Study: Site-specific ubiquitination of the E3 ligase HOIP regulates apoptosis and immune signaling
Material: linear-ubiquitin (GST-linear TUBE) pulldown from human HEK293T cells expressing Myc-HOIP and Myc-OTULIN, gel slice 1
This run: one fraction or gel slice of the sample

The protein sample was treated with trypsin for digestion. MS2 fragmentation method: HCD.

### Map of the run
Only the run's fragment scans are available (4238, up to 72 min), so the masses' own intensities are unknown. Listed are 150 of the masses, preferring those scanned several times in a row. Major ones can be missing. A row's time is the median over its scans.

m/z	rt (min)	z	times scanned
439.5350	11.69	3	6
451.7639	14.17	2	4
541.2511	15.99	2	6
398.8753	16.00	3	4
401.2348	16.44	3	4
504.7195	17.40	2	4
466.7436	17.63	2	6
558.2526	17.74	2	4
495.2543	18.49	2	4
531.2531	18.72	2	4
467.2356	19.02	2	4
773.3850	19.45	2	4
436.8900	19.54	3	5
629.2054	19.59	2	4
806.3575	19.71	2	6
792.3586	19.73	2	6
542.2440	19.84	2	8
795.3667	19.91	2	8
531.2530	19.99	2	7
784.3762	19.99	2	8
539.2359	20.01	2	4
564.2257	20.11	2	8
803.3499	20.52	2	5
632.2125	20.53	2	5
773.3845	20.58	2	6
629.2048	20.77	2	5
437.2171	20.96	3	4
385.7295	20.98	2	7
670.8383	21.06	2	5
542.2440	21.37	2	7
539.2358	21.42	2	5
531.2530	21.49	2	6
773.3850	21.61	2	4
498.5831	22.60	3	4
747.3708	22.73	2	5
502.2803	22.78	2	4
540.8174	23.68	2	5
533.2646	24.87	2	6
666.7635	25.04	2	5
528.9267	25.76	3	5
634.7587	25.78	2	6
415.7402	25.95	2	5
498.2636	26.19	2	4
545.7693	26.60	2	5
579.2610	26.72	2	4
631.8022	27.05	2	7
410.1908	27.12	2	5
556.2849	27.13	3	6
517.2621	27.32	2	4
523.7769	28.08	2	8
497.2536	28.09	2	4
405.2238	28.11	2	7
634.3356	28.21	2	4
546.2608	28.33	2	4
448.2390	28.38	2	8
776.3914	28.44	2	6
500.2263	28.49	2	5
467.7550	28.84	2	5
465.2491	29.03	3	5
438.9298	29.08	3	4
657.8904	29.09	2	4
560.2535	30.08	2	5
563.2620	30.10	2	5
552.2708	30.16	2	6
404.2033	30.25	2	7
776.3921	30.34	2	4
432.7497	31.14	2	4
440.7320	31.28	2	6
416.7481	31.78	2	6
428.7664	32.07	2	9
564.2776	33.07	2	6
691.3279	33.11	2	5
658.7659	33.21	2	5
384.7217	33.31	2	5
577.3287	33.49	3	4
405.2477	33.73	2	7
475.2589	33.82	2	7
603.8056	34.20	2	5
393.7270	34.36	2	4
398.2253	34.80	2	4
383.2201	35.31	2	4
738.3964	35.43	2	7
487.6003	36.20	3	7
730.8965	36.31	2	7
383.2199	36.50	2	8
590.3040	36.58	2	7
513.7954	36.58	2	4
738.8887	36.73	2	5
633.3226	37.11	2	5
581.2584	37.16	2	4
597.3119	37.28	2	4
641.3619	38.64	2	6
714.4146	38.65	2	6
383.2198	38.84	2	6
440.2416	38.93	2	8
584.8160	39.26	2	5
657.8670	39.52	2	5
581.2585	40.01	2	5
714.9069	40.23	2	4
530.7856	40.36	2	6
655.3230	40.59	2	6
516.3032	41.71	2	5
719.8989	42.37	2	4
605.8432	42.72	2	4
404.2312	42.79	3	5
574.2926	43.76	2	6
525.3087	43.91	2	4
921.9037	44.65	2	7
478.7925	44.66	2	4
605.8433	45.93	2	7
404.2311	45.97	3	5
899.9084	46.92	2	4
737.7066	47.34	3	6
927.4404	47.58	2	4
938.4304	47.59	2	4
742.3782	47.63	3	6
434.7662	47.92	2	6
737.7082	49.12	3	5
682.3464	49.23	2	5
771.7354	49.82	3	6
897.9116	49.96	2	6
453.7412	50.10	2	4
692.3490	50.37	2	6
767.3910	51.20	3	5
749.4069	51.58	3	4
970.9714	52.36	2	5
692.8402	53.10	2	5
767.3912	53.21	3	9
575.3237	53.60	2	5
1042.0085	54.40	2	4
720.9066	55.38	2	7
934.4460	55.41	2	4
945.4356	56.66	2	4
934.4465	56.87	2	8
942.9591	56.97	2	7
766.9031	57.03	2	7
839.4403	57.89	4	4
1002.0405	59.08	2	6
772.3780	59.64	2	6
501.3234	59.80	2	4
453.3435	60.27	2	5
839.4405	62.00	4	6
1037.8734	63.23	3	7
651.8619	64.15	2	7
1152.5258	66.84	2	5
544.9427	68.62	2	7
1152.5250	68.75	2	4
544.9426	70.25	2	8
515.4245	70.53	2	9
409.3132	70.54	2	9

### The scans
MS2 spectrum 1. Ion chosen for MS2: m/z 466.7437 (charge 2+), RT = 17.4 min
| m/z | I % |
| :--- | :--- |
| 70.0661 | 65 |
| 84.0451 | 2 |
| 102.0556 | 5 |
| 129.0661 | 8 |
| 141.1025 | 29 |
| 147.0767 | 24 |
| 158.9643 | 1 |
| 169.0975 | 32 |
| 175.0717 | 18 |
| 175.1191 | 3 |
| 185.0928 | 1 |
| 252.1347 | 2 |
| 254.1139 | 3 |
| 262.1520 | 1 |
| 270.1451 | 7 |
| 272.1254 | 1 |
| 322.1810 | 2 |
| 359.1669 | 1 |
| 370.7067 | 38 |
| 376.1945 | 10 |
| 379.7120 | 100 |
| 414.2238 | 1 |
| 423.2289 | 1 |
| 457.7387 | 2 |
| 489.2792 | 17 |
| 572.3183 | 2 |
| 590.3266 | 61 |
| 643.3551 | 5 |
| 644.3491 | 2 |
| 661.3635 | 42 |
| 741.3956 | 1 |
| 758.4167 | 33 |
Peak annotations: y_1 175.1191, y_4 489.2792, y_5 590.3266, y_6 661.3635, y_7 758.4167, y_7++ 379.7120, y_8++ 423.2289, b_2 175.0717, b_3 272.1254, y_5-H2O 572.3183, y_6-H2O 643.3551, y_6-H2O++ 322.1810, y_7-NH3 741.3956, y_7-H2O++ 370.7067, y_8-H2O++ 414.2238, b_3-H2O 254.1139, a_2 147.0767, parent-H2O++ 457.7387, internal-PA-CO 141.1025, internal-PA 169.0975, internal-SP 185.0928, internal-PAT-H2O 252.1347, internal-PAT 270.1451, imm. P 70.0661
Sequences that fit:
- SSPATADKR (0.99)
From: Protein Shroom3 (SHROOM3, Q8TF72)

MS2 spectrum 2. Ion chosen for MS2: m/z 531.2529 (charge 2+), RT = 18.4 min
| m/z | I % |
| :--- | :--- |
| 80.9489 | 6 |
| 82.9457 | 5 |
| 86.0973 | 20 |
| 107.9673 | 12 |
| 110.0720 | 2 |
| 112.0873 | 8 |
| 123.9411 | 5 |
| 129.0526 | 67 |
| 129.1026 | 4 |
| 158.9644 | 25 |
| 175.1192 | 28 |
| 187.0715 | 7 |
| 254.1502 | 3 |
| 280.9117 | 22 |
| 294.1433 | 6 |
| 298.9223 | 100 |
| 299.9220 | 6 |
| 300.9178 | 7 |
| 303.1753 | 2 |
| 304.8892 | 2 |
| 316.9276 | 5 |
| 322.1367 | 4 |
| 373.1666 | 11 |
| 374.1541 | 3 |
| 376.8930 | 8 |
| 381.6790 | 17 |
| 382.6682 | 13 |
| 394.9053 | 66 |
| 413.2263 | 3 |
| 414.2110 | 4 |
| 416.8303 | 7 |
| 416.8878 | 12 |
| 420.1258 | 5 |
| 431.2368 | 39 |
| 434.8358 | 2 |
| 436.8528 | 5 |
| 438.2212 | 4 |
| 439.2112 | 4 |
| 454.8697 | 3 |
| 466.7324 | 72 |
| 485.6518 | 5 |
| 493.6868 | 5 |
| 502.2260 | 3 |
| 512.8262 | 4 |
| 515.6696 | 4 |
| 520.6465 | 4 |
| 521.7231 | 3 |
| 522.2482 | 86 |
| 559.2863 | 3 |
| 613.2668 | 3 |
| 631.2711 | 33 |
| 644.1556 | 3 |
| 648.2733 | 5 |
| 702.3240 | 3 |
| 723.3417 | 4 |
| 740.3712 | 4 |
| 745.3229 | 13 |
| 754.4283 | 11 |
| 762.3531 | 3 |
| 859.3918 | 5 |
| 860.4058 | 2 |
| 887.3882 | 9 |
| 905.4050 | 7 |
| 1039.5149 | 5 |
Peak annotations: y_1 175.1192, y_2 303.1753, y_3 431.2368, y_6 762.3531, y_6++ 381.6790, y_7++ 438.2212, y_8++ 466.7324, b_2 187.0715, b_6 631.2711, b_8 887.3882, y_3-H2O 413.2263, y_3-NH3 414.2110, y_5-NH3 648.2733, y_6-NH3 745.3229, y_6-NH3++ 373.1666, a_8 859.3918, parent-H2O++ 522.2482, imm. L/I 86.0973, imm. R-NH3 112.0873
Sequences that fit:
- EGIPPDQQR and a sodium ion in place of a proton (+21.982 Da), position not fixed by the fragments (0.90)
From: Polyubiquitin-C (UBC, P0CG48) (or a close relative)

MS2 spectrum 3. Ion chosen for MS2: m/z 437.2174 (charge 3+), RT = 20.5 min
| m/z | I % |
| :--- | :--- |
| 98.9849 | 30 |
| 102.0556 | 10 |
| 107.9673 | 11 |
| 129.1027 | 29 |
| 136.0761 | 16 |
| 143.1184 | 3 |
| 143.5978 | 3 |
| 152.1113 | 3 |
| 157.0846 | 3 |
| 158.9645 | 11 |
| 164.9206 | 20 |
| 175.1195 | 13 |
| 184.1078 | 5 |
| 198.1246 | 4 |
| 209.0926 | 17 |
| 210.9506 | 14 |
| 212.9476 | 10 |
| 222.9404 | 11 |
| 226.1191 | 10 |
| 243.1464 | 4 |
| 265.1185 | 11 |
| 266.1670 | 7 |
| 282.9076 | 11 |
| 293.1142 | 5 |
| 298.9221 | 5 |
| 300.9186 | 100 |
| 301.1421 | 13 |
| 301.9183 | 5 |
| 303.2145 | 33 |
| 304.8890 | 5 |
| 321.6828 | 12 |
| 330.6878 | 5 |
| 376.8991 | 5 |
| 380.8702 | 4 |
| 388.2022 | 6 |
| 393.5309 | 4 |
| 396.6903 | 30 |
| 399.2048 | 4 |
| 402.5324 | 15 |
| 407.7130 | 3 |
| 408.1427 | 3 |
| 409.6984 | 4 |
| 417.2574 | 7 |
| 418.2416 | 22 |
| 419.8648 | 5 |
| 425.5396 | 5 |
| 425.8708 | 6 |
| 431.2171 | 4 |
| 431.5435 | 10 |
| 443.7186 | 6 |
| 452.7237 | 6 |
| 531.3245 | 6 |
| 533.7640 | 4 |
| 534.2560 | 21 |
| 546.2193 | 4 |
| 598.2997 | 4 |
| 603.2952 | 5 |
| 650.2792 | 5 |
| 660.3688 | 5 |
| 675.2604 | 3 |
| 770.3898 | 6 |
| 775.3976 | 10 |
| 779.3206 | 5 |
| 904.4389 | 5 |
Peak annotations: y_1 175.1195, y_2 303.2145, y_2++ 152.1113, y_3 418.2416, y_4 531.3245, y_4++ 266.1670, y_5 660.3688, y_5++ 330.6878, y_6 775.3976, y_6++ 388.2022, y_7 904.4389, y_7++ 452.7237, y_8++ 534.2560, y_9++ 598.2997, y_9+++ 399.2048, b_2 243.1464, b_5 650.2792, b_6 779.3206, y_2-NH3++ 143.5978, y_5-H2O++ 321.6828, y_7-H2O++ 443.7186, b_2-NH3 226.1191, parent-H2O+++ 431.2171, parent-NH3+++ 431.5435, internal-YED 408.1427, imm. E 102.0556, imm. Y 136.0761
Sequences that fit:
- NKYEDEIN(deam)KR (0.99)
From: Keratin, type II cytoskeletal 1 (KRT1, P04264) (or a close relative), a common contaminant

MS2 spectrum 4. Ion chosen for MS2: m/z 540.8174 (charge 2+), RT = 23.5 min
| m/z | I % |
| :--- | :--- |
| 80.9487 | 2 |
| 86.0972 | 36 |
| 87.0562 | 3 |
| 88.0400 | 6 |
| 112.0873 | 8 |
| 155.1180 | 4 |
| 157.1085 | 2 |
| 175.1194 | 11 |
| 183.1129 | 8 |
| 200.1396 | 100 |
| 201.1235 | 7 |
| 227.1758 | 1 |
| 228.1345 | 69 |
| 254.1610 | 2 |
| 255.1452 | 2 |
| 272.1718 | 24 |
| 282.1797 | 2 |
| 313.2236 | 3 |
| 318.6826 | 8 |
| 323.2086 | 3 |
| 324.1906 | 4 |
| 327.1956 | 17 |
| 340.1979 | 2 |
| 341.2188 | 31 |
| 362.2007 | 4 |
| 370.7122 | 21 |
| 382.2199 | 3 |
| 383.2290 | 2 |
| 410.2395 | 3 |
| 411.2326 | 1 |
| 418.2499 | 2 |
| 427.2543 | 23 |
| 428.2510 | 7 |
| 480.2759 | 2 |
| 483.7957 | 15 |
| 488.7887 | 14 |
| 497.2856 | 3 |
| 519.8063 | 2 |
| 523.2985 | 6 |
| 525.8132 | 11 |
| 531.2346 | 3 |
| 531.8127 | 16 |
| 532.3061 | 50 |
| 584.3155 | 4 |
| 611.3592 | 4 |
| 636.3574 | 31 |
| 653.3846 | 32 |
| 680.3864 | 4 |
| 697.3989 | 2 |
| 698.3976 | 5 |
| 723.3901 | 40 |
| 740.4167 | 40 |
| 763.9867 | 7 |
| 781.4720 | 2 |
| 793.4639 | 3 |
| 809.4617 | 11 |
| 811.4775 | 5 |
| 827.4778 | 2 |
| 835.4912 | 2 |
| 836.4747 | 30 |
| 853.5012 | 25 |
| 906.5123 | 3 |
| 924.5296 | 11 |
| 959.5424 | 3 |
Peak annotations: y_1 175.1194, y_2 272.1718, y_5 653.3846, y_5++ 327.1956, y_6 740.4167, y_6++ 370.7122, y_7 853.5012, y_7++ 427.2543, y_8++ 483.7957, b_2 228.1345, b_3 341.2188, b_4 428.2510, b_7 809.4617, b_8 906.5123, y_1-H2O 157.1085, y_2-H2O 254.1610, y_2-NH3 255.1452, y_5-NH3 636.3574, y_5-NH3++ 318.6826, y_6-NH3 723.3901, y_6-NH3++ 362.2007, y_7-H2O 835.4912, y_7-NH3 836.4747, y_7-H2O++ 418.2499, b_3-H2O 323.2086, b_3-NH3 324.1906, b_4-H2O 410.2395, a_1 87.0562, a_2 200.1396, a_3 313.2236, a_7 781.4720, parent-H2O++ 531.8127, parent-NH3++ 532.3061, internal-LS-H2O 183.1129, internal-LS 201.1235, internal-LL 227.1758, internal-PQR 382.2199, imm. L/I 86.0972, imm. R-NH3 112.0873
Sequences that fit:
- NLLSPQRPR (0.99)
From: E3 ubiquitin-protein ligase RNF31 (RNF31, Q96EP0)

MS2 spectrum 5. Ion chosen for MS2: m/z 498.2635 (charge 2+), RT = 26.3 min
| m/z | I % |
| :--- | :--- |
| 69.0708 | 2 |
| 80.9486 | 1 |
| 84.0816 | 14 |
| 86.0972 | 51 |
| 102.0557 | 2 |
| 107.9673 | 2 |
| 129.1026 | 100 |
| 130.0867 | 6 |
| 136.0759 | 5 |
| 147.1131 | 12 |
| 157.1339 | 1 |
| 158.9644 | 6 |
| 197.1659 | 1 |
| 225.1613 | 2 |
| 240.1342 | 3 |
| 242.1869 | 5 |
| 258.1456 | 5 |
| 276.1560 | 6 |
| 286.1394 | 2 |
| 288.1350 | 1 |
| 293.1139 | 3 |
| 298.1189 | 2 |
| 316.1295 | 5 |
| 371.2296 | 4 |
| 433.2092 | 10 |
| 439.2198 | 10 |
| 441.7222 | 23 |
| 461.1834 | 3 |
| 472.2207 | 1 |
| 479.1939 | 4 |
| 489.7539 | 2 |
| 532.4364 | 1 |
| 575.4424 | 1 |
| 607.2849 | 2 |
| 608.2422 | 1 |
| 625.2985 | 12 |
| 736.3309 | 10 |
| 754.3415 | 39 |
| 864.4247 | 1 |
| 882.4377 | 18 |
Peak annotations: y_1 147.1131, y_2 276.1560, y_3 439.2198, y_4 625.2985, y_5 754.3415, y_6 882.4377, y_6++ 441.7222, b_2 242.1869, b_3 371.2296, y_1-H2O 129.1026, y_1-NH3 130.0867, y_2-H2O 258.1456, y_4-H2O 607.2849, y_5-H2O 736.3309, y_6-H2O 864.4247, y_6-NH3++ 433.2092, b_2-NH3 225.1613, parent-NH3++ 489.7539, internal-EW-CO 288.1350, internal-YE 293.1139, internal-EW-H2O 298.1189, internal-EW 316.1295, internal-EWY-H2O 461.1834, internal-EWY 479.1939, imm. K-NH3 84.0816, imm. L/I 86.0972, imm. E 102.0557, imm. Y 136.0759
Sequences that fit:
- IKEWYEK (0.99)
From: Keratin, type I cytoskeletal 10 (KRT10, P13645) (or a close relative), a common contaminant

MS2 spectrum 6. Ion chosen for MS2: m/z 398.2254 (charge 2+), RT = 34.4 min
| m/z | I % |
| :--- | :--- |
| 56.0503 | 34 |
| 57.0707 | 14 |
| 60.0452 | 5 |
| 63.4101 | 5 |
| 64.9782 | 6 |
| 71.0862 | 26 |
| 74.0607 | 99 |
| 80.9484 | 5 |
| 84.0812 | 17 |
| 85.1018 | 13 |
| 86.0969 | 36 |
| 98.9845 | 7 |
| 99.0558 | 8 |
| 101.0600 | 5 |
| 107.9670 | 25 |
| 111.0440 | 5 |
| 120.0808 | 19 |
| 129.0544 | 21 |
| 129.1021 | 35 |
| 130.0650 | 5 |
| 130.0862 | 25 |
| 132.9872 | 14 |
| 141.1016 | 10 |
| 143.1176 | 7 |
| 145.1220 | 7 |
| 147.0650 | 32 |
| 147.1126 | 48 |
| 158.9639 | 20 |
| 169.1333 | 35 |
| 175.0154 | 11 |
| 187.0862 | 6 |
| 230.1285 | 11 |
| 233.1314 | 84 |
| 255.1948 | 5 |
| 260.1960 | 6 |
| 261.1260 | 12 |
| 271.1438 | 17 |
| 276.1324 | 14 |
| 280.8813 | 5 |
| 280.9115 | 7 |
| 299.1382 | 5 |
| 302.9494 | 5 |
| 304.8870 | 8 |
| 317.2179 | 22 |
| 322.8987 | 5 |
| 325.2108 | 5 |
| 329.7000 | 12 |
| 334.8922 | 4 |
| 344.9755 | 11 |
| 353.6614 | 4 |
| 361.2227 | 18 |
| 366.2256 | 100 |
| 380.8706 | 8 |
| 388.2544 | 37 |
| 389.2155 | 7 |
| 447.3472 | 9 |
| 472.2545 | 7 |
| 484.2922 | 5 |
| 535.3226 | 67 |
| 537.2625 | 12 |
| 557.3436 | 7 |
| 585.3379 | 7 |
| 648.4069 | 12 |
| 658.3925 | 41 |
Peak annotations: y_1 147.1126, y_2 260.1960, y_3 317.2179, y_4 388.2544, y_5 535.3226, y_6 648.4069, b_2 261.1260, y_1-H2O 129.1021, y_1-NH3 130.0862, b_5-CH4SO 472.2545, b_6-CH4SO 585.3379, a_2 233.1314, parent-CH4SO++ 366.2256, parent-H2O++ 389.2155, internal-FAG 276.1324, imm. K-NH3 84.0812, imm. L/I 86.0969, imm. F 120.0808
Sequences that fit:
- M(ox)IFAGIK (0.99)
From: Cytochrome c (CYCS, P62894, Bos taurus), a common contaminant

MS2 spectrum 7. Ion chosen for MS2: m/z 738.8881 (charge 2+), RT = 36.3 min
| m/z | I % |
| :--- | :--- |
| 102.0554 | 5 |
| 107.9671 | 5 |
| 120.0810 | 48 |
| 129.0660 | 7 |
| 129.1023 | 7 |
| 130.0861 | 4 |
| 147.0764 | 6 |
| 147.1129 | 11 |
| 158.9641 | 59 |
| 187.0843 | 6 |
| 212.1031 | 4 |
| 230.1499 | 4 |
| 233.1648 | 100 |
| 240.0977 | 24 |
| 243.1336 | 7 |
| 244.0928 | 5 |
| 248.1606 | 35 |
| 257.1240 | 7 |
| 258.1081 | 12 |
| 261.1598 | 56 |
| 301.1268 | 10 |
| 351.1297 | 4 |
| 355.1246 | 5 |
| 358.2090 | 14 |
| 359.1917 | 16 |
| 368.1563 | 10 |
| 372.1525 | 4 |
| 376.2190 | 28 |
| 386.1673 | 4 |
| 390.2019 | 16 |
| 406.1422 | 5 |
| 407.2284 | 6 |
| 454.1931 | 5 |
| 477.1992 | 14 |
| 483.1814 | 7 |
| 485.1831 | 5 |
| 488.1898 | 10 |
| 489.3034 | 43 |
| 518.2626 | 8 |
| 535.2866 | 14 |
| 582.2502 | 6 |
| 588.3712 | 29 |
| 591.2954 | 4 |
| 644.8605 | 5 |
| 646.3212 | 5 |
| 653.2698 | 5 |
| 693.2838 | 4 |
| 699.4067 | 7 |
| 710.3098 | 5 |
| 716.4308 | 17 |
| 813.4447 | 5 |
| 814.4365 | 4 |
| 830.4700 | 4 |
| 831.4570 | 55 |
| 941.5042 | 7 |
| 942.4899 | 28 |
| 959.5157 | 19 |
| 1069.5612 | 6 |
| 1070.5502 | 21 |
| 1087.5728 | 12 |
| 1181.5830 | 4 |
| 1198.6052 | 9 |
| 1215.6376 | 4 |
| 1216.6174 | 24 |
Peak annotations: y_1 147.1129, y_2 248.1606, y_7 831.4570, y_8 959.5157, y_9 1087.5728, y_10 1216.6174, b_2 261.1598, b_3 390.2019, b_4 518.2626, b_5 646.3212, y_1-H2O 129.1023, y_1-NH3 130.0861, y_2-H2O 230.1499, y_3-H2O 359.1917, y_6-H2O 699.4067, y_7-H2O 813.4447, y_7-NH3 814.4365, y_7-H2O++ 407.2284, y_8-H2O 941.5042, y_8-NH3 942.4899, y_9-H2O 1069.5612, y_9-NH3 1070.5502, y_9-H2O++ 535.2866, y_10-H2O 1198.6052, a_2 233.1648, internal-EQ-H2O 240.0977, internal-LE 243.1336, internal-QQ 257.1240, internal-EQ 258.1081, internal-EQQ-H2O 368.1563, internal-EQQ 386.1673, imm. E 102.0554, imm. F 120.0810
Sequences that fit:
- FLEQQNQVLETK (0.99)
From: Keratin, type II cytoskeletal 73 (KRT73, Q86Y46) (or a close relative), a common contaminant

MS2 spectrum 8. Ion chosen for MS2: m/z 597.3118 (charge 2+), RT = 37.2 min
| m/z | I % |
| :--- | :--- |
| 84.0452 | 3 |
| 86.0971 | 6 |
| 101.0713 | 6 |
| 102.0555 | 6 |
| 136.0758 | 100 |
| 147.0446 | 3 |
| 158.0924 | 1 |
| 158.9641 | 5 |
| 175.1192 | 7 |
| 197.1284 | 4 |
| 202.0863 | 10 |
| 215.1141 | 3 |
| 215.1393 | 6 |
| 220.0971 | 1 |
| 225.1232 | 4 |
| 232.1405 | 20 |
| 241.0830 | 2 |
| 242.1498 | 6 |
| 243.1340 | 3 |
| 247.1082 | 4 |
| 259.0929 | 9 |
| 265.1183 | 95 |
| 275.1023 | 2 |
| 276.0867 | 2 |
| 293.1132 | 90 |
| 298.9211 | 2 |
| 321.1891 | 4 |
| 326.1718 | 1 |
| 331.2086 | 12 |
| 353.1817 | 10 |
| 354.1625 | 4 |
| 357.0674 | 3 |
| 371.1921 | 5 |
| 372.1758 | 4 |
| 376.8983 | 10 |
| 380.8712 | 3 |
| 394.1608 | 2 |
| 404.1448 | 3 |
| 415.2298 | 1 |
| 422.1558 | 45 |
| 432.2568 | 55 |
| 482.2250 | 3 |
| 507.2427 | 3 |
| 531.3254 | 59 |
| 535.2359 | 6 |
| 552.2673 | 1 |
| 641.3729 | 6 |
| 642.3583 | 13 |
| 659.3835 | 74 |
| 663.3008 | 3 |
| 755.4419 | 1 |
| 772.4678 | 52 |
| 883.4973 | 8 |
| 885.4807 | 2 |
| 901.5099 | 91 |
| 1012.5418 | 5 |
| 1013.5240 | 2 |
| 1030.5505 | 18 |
Peak annotations: y_1 175.1192, y_2 232.1405, y_3 331.2086, y_4 432.2568, y_5 531.3254, y_6 659.3835, y_7 772.4678, y_8 901.5099, y_9 1030.5505, b_2 293.1132, b_3 422.1558, b_4 535.2359, b_5 663.3008, y_1-NH3 158.0924, y_2-NH3 215.1141, y_4-NH3 415.2298, y_6-H2O 641.3729, y_6-NH3 642.3583, y_6-H2O++ 321.1891, y_7-NH3 755.4419, y_8-H2O 883.4973, y_9-H2O 1012.5418, y_9-NH3 1013.5240, b_2-H2O 275.1023, b_3-H2O 404.1448, a_2 265.1183, a_3 394.1608, a_4 507.2427, internal-EL-CO 215.1393, internal-EL-H2O 225.1232, internal-EE-H2O 241.0830, internal-LQ 242.1498, internal-EL 243.1340, internal-EE 259.0929, internal-ELQ-H2O 353.1817, internal-ELQ 371.1921, internal-EEL 372.1758, imm. E-H2O 84.0452, imm. L/I 86.0971, imm. Q 101.0713, imm. E 102.0555, imm. Y 136.0758
Sequences that fit:
- YEELQVTVGR (0.99)
From: Keratin, type II cytoskeletal 2 epidermal (KRT2, P35908) (or a close relative), a common contaminant

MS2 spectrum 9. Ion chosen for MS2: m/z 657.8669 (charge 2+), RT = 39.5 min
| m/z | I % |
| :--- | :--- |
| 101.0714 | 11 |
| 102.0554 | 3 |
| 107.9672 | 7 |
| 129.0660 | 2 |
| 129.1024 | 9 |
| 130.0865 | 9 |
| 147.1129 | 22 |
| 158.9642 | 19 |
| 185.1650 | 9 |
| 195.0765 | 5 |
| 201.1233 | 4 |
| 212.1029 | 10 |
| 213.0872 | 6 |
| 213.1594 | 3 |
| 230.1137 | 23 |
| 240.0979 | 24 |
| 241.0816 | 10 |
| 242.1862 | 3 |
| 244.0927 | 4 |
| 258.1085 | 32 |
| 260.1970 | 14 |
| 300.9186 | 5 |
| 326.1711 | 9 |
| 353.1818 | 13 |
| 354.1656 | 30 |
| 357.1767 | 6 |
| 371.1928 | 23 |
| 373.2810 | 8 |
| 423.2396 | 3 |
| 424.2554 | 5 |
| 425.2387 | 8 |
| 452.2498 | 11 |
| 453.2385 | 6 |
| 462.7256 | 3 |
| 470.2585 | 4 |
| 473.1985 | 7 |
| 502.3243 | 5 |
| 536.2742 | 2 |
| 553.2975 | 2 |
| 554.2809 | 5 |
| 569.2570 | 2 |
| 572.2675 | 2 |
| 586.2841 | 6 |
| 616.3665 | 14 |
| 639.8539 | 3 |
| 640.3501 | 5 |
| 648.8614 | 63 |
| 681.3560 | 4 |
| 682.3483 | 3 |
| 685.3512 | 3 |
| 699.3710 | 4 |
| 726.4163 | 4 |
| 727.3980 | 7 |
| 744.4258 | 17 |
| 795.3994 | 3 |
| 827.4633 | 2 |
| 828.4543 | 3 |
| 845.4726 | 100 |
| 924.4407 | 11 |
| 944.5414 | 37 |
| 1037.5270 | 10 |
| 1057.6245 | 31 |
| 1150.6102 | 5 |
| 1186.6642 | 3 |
Peak annotations: y_1 147.1129, y_2 260.1970, y_3 373.2810, y_4 502.3243, y_5 616.3665, y_6 744.4258, y_7 845.4726, y_7++ 423.2396, y_8 944.5414, y_9 1057.6245, y_10 1186.6642, b_2 258.1085, b_3 371.1928, b_4 470.2585, b_6 699.3710, y_1-H2O 129.1024, y_1-NH3 130.0865, y_2-H2O 242.1862, y_6-H2O 726.4163, y_6-NH3 727.3980, y_7-H2O 827.4633, y_7-NH3 828.4543, b_2-H2O 240.0979, b_2-NH3 241.0816, b_3-H2O 353.1818, b_3-NH3 354.1656, b_4-H2O 452.2498, b_4-NH3 453.2385, b_5-H2O 553.2975, b_5-NH3 554.2809, b_6-H2O 681.3560, b_7-H2O 795.3994, b_8-H2O 924.4407, b_9-H2O 1037.5270, b_10-H2O 1150.6102, a_1 101.0714, a_2 230.1137, parent-H2O++ 648.8614, internal-LV-CO 185.1650, internal-VT 201.1233, internal-LV 213.1594, internal-NE 244.0927, internal-NEL 357.1767, internal-TQNE 473.1985, imm. E 102.0554
Sequences that fit:
- QELVTQNELLK (0.99)
From: TNFAIP3-interacting protein 1 (TNIP1, Q15025)

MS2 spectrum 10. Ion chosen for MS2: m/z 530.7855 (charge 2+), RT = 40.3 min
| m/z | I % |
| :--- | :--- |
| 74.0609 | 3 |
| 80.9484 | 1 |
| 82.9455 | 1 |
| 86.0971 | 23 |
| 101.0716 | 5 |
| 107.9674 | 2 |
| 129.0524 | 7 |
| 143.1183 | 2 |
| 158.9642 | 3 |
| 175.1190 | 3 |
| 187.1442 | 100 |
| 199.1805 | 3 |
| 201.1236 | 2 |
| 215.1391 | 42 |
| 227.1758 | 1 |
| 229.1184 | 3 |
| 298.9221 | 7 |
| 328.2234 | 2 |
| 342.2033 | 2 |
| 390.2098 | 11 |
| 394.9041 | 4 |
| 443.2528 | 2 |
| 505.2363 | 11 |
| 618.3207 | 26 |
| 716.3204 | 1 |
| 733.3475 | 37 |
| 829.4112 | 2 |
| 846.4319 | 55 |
Peak annotations: y_1 175.1190, y_3 390.2098, y_4 505.2363, y_5 618.3207, y_6 733.3475, y_7 846.4319, b_2 215.1391, b_3 328.2234, b_4 443.2528, y_6-NH3 716.3204, y_7-NH3 829.4112, a_1 74.0609, a_2 187.1442, internal-LL-CO 199.1805, internal-LD-CO 201.1236, internal-LL 227.1758, internal-LD 229.1184, internal-LLD 342.2033, imm. L/I 86.0971
Sequences that fit:
- TLLDIDNTR (0.99)
From: Keratin, type I cytoskeletal 9 (KRT9, P35527) (or a close relative), a common contaminant

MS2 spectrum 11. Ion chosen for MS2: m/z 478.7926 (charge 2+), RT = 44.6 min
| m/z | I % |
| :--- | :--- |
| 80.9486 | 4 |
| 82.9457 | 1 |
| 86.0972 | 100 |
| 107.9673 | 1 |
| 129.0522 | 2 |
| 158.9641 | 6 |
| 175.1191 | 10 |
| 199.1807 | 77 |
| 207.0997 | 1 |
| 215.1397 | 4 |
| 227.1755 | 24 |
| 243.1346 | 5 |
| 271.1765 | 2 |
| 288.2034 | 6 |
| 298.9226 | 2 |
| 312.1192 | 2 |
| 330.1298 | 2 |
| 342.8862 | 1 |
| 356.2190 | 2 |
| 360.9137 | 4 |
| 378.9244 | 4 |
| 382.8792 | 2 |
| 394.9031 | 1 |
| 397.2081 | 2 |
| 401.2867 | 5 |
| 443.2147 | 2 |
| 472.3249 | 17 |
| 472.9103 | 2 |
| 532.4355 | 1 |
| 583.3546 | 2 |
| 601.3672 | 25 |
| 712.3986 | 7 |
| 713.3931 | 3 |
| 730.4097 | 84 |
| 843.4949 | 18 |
Peak annotations: y_1 175.1191, y_2 288.2034, y_3 401.2867, y_4 472.3249, y_5 601.3672, y_6 730.4097, y_7 843.4949, b_2 227.1755, b_3 356.2190, y_2-NH3 271.1765, y_5-H2O 583.3546, y_6-H2O 712.3986, a_2 199.1807, internal-LE-CO 215.1397, internal-LE 243.1346, internal-EEA-H2O 312.1192, internal-EEA 330.1298, internal-LEEA 443.2147, imm. L/I 86.0972
Sequences that fit:
- LLEEALLR (0.99)
From: DNA-dependent protein kinase catalytic subunit (PRKDC, P78527) (or a close relative)

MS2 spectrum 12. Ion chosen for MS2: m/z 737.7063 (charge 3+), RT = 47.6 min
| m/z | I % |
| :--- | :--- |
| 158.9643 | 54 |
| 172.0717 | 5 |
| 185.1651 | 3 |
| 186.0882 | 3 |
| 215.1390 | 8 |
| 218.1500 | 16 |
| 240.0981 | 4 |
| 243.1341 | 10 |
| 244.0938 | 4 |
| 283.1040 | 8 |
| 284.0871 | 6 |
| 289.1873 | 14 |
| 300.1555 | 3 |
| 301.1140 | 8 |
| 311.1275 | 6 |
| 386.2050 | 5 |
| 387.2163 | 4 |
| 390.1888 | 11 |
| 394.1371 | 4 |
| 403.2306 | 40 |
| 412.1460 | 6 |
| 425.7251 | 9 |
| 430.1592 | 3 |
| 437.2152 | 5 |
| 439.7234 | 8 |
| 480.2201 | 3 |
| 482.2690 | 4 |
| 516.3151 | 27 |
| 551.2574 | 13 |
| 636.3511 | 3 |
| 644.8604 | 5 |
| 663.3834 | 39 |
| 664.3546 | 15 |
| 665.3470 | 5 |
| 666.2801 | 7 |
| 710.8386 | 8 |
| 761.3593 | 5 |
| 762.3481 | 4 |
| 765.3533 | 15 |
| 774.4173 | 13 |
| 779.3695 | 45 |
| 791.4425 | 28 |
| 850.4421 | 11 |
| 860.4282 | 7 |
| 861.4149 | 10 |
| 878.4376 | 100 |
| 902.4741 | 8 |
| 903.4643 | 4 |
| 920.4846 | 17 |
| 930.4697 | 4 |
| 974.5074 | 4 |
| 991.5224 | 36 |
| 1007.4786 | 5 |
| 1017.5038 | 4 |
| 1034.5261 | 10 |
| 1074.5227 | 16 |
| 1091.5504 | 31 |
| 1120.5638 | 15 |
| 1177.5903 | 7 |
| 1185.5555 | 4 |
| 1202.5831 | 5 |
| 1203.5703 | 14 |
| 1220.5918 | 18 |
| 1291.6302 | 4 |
Peak annotations: y_2 218.1500, y_3 289.1873, y_4 403.2306, y_5 516.3151, y_6 663.3834, y_7 791.4425, y_8 920.4846, y_9 1034.5261, y_10 1091.5504, y_11 1220.5918, b_3 300.1555, b_4 437.2152, b_5 551.2574, b_7 779.3695, b_7++ 390.1888, b_8 878.4376, b_8++ 439.7234, b_9 991.5224, b_10 1120.5638, b_11 1177.5903, b_12 1291.6302, b_13++ 710.8386, y_4-NH3 386.2050, y_7-NH3 774.4173, y_8-H2O 902.4741, y_8-NH3 903.4643, y_9-NH3 1017.5038, y_10-NH3 1074.5227, y_11-H2O 1202.5831, y_11-NH3 1203.5703, b_7-H2O 761.3593, b_7-NH3 762.3481, b_8-H2O 860.4282, b_8-NH3 861.4149, a_8 850.4421, internal-GN 172.0717, internal-NA 186.0882, internal-LE-CO 215.1390, internal-LE 243.1341, internal-NE 244.0938, internal-EGN-H2O 283.1040, internal-EGN 301.1140, internal-EGNE 430.1592, internal-HNID 480.2201
Sequences that fit:
- LGEHNIDVLEGNEQFINAAK (0.99)
From: Trypsin (P00761, Sus scrofa), a common contaminant

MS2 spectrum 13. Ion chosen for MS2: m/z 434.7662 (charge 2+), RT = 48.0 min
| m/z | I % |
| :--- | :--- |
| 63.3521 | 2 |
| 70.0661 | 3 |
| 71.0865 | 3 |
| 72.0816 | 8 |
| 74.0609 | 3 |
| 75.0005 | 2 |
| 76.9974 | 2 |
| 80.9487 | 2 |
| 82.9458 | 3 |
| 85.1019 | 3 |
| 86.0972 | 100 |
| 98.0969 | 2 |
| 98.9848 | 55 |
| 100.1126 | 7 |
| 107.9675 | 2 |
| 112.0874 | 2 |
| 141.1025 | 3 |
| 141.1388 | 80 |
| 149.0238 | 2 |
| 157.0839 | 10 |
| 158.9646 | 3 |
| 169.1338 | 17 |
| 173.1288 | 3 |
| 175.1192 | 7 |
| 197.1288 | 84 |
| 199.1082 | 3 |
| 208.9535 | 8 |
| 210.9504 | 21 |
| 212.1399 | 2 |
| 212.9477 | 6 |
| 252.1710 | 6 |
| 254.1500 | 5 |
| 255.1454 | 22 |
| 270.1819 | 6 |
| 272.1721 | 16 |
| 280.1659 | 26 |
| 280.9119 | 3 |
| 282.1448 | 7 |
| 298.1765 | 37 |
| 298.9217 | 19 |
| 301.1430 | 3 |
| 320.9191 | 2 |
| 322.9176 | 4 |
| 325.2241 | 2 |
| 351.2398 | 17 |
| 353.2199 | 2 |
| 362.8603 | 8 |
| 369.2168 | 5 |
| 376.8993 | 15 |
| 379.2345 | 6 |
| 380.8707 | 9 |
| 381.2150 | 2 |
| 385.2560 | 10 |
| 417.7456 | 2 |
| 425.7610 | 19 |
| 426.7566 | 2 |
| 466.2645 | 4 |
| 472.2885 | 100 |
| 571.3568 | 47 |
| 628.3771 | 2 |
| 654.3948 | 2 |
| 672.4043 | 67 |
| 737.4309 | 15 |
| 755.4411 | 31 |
Peak annotations: y_1 175.1192, y_2 272.1721, y_4 472.2885, y_5 571.3568, y_7 755.4411, b_3 298.1765, y_2-NH3 255.1454, y_7-H2O 737.4309, y_7-H2O++ 369.2168, b_3-H2O 280.1659, b_4-H2O 379.2345, a_2 173.1288, a_3 270.1819, parent-H2O++ 425.7610, internal-PV-CO 169.1338, internal-PV 197.1288, imm. P 70.0661, imm. V 72.0816, imm. L/I 86.0972, imm. R-NH3 112.0874
Sequences that fit:
- LSPVISPR (0.80)
- LSPVSIPR (0.10)
Two adjacent residues could be the other way round.
From: Isoform 5 of 3',5'-cyclic-AMP phosphodiesterase 4D (PDE4D, Q08499-6) (or a close relative), if the peptide is right

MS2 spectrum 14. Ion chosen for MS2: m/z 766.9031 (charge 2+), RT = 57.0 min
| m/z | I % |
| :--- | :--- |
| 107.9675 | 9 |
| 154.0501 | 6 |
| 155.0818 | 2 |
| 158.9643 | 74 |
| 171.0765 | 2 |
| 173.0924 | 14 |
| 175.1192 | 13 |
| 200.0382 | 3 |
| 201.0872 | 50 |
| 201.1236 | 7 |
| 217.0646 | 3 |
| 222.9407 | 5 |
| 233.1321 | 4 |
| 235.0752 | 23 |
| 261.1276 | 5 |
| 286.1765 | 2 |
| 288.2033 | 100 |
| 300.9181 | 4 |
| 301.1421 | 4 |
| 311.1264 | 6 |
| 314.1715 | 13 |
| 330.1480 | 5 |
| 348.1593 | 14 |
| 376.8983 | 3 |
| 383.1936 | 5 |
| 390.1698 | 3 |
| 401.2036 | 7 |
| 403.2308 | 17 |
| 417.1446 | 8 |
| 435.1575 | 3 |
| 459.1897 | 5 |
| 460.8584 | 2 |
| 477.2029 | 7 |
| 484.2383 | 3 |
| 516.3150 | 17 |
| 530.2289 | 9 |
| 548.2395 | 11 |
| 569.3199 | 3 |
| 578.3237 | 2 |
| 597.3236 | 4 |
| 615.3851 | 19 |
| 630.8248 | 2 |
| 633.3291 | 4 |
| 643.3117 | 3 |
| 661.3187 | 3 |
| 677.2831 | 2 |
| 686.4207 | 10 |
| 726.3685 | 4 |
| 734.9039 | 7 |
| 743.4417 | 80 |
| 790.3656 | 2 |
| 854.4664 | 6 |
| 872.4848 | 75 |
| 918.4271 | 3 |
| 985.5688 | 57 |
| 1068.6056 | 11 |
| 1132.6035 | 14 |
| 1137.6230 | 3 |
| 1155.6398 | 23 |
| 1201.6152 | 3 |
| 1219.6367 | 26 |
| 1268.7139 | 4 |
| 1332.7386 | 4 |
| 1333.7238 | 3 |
Peak annotations: y_1 175.1192, y_2 288.2033, y_3 403.2308, y_4 516.3150, y_5 615.3851, y_6 686.4207, y_7 743.4417, y_8 872.4848, y_9 985.5688, y_10 1132.6035, y_11 1219.6367, b_2 201.0872, b_3 314.1715, b_4 401.2036, b_5 548.2395, b_6 661.3187, b_7 790.3656, b_9 918.4271, y_8-H2O 854.4664, y_10-CH4SO 1068.6056, y_11-CH4SO 1155.6398, y_11-H2O 1201.6152, b_4-H2O 383.1936, b_5-CH4SO 484.2383, b_5-H2O 530.2289, b_6-CH4SO 597.3236, b_6-H2O 643.3117, b_7-CH4SO 726.3685, a_2 173.0924, a_3 286.1765, a_6 633.3291, parent-CH4SO++ 734.9039, internal-IS 201.1236, internal-SM(ox)-H2O 217.0646, internal-M(ox)L-CO 233.1321, internal-SM(ox) 235.0752, internal-M(ox)L 261.1276, internal-ISM(ox)-H2O 330.1480, internal-ISM(ox) 348.1593, internal-M(ox)LE 390.1698, internal-EISM(ox) 477.2029
Sequences that fit:
- AEISM(ox)LEGAVLDIR (0.99)
From: Glutathione S-transferase class-mu 26 kDa isozyme (P08515, Schistosoma japonicum)

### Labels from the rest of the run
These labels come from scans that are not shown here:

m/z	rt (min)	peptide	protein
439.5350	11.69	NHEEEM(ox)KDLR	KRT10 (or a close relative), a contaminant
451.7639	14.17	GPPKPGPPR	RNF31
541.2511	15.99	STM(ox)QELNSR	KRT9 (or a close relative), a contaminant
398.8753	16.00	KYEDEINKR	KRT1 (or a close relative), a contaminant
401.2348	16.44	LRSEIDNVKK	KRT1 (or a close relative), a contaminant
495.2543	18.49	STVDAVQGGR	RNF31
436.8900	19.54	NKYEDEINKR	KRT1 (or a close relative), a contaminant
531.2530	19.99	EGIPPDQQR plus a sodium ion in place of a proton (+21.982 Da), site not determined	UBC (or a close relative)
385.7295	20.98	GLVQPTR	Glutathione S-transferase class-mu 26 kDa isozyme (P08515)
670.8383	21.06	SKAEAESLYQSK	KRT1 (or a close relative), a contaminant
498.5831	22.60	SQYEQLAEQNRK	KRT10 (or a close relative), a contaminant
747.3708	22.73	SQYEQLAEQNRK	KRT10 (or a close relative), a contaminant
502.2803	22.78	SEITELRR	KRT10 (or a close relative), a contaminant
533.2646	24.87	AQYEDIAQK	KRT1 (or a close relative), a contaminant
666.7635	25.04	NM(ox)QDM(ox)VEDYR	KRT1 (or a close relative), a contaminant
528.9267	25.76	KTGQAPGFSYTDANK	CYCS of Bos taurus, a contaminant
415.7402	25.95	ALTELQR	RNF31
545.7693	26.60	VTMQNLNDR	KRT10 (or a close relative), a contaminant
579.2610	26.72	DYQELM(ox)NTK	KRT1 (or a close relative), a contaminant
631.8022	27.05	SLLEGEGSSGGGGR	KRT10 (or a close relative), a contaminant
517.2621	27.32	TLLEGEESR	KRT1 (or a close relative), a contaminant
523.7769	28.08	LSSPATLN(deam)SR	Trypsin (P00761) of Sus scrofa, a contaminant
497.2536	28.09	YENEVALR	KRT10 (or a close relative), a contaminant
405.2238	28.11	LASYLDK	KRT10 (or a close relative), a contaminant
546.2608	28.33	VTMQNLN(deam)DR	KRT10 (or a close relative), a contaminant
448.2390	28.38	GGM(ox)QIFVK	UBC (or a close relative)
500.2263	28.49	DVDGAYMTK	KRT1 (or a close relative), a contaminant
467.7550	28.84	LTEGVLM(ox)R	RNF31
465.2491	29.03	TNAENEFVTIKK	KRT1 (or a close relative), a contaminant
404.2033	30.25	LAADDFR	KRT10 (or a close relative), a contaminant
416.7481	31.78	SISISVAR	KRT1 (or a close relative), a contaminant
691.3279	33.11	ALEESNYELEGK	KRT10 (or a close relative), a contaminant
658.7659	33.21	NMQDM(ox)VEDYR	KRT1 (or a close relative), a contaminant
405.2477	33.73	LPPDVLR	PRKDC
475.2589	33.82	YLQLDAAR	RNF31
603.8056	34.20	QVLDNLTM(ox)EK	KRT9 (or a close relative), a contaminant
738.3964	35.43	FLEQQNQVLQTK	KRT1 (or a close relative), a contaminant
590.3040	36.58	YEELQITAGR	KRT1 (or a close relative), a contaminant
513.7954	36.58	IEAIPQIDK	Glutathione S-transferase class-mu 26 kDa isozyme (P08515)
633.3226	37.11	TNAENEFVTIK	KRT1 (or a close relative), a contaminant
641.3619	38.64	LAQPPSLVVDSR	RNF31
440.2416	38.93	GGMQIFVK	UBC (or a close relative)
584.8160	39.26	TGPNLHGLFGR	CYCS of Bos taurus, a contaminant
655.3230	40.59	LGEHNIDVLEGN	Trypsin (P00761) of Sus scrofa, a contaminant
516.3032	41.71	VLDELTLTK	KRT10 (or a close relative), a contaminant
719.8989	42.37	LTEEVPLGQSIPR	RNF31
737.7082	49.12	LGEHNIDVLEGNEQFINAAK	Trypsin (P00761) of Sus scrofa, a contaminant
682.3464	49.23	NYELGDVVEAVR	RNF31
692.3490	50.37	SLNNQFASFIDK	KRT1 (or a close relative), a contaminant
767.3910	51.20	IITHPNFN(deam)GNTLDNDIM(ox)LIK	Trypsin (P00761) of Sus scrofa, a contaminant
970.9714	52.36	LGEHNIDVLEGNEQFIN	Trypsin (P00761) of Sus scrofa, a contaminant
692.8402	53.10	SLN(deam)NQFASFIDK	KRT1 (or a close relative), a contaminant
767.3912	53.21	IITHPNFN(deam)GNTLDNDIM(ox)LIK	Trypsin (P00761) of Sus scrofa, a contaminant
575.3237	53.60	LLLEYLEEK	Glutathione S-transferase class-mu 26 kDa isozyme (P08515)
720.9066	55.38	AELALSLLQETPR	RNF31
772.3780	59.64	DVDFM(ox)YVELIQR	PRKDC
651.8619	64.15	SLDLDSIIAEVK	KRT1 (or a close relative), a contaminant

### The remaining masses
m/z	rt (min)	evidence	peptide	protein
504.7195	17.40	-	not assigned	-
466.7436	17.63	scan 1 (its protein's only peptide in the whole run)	SSPATADKR	SHROOM3 (rests on one peptide)
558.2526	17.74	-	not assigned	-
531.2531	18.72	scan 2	EGIPPDQQR with a sodium ion in place of a proton (+21.982 Da) (unlocalised)	UBC (or a close relative)
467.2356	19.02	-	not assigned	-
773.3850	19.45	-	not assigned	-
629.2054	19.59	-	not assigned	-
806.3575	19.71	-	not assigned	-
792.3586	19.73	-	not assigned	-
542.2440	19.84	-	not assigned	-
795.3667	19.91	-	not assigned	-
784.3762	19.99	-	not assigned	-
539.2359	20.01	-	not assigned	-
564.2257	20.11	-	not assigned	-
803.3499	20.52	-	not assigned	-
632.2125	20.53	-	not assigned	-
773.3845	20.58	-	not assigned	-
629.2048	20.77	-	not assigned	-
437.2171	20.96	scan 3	NKYEDEIN(deam)KR	KRT1 (or a close relative), a contaminant
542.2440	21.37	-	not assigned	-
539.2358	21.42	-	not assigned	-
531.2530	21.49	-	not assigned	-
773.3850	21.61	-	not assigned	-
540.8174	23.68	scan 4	NLLSPQRPR	RNF31
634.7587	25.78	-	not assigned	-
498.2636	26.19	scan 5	IKEWYEK	KRT10 (or a close relative), a contaminant
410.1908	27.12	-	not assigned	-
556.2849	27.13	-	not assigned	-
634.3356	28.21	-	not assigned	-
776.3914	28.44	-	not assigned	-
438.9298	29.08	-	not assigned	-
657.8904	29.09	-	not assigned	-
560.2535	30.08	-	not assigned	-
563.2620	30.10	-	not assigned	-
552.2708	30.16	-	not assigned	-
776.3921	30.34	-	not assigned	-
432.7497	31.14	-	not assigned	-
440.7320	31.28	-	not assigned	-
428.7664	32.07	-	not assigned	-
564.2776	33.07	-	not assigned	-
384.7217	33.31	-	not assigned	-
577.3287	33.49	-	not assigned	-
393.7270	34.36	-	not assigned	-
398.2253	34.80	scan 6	M(ox)IFAGIK	CYCS of Bos taurus, a contaminant
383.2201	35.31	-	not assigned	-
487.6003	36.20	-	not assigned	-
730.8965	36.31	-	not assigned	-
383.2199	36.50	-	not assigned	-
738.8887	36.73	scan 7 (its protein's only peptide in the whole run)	FLEQQNQVLETK	KRT73 (or a close relative), a contaminant (rests on one peptide)
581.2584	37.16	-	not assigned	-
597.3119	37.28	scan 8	YEELQVTVGR	KRT2 (or a close relative), a contaminant
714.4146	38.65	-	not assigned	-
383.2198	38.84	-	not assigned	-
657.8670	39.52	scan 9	QELVTQNELLK	TNIP1
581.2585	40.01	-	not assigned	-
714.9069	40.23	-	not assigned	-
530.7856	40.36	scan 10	TLLDIDNTR	KRT9 (or a close relative), a contaminant
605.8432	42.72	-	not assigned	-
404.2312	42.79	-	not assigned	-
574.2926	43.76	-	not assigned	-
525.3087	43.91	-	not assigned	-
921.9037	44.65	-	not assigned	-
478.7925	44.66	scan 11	LLEEALLR	PRKDC (or a close relative)
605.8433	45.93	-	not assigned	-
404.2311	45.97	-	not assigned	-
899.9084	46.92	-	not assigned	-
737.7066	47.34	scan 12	LGEHNIDVLEGNEQFINAAK	Trypsin (P00761) of Sus scrofa, a contaminant
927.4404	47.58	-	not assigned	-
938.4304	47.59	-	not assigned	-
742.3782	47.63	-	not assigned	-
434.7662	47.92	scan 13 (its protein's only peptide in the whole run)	LSPVISPR (uncertain)	PDE4D (or a close relative), if the peptide is right (rests on one peptide)
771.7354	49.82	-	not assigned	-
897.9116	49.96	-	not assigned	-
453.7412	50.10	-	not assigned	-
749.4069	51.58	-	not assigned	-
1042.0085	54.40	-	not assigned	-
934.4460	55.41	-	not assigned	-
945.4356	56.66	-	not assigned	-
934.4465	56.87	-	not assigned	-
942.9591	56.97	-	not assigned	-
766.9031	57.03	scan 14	AEISM(ox)LEGAVLDIR	Glutathione S-transferase class-mu 26 kDa isozyme (P08515)
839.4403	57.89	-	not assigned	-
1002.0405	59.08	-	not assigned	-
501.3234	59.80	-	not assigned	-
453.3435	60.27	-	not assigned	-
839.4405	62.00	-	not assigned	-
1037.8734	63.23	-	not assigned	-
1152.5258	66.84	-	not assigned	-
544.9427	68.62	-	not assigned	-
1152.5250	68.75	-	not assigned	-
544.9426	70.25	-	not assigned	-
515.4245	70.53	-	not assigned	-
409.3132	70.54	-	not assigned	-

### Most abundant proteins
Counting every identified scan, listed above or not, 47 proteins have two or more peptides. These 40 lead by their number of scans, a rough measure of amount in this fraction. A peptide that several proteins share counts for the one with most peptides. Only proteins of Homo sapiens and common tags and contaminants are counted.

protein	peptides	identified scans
Polyubiquitin-C (UBC, P0CG48) (or a close relative)	15	242
Keratin, type II cytoskeletal 1 (KRT1, P04264), a common contaminant	49	195
DNA-dependent protein kinase catalytic subunit (PRKDC, P78527)	99	164
Keratin, type I cytoskeletal 10 (KRT10, P13645), a common contaminant	37	158
Trypsin (P00761, Sus scrofa), a common contaminant	21	157
E3 ubiquitin-protein ligase RNF31 (RNF31, Q96EP0)	43	129
Keratin, type I cytoskeletal 9 (KRT9, P35527), a common contaminant	27	101
Cytoplasmic dynein 1 heavy chain 1 (DYNC1H1, Q14204)	74	94
Keratin, type II cytoskeletal 2 epidermal (KRT2, P35908), a common contaminant	32	83
E3 ubiquitin-protein ligase HUWE1 (HUWE1, Q7Z6Z7)	48	72
Glutathione S-transferase class-mu 26 kDa isozyme (P08515, Schistosoma japonicum)	19	68
TNFAIP3-interacting protein 1 (TNIP1, Q15025)	5	57
Keratin, type II cytoskeletal 5 (KRT5, P13647), a common contaminant	24	35
Utrophin (UTRN, P46939)	29	31
Cytochrome c (CYCS, P62894, Bos taurus), a common contaminant	8	29
Desmoplakin (DSP, P15924)	22	24
E3 ubiquitin-protein ligase HECTD1 (HECTD1, Q9ULT8)	15	18
Keratin, type I cytoskeletal 16 (KRT16, P08779), a common contaminant	14	18
Fatty acid synthase (FASN, P49327)	15	17
Keratin, type I cytoskeletal 14 (KRT14, P02533), a common contaminant	11	17
Ubiquitin carboxyl-terminal hydrolase 9X (USP9X, Q93008)	14	14
Hornerin (HRNR, Q86YZ3), a common contaminant	5	8
Junction plakoglobin (JUP, P14923)	6	7
Ubiquitin thioesterase otulin (OTULIN, Q96BN8)	6	7
CCR4-NOT transcription complex subunit 1 (CNOT1, A5YKK6)	6	6
Albumin (ALB, P02769, Bos taurus), a common contaminant	5	6
Keratin, type II cytoskeletal 6B (KRT6B, P04259), a common contaminant	5	5
Filamin-A (FLNA, P21333)	5	5
Keratin, type II cytoskeletal 1b (KRT77, Q7Z794), a common contaminant	5	5
Serine protease 1 (PRSS1, P07477)	2	5
Filaggrin-2 (FLG2, Q5D862), a common contaminant	3	4
Dermcidin (DCD, P81605), a common contaminant	2	4
Keratin, type II cytoskeletal 6A (KRT6A, P02538), a common contaminant	3	3
Keratinocyte proline-rich protein (KPRP, Q5T749), a common contaminant	3	3
Insulin receptor substrate 4 (IRS4, O14654)	3	3
Alpha-S2-casein (CSN1S2, P02663, Bos taurus), a common contaminant	2	3
Dual E2 ubiquitin-conjugating enzyme/E3 ubiquitin-protein ligase BIRC6 (BIRC6, Q9NR09)	2	2
E3 ubiquitin-protein ligase UBR4 (UBR4, Q5T4S7)	2	2
E3 ubiquitin-protein ligase UBR5 (UBR5, O95071)	2	2
Angiomotin (AMOT, Q4VCS5)	2	2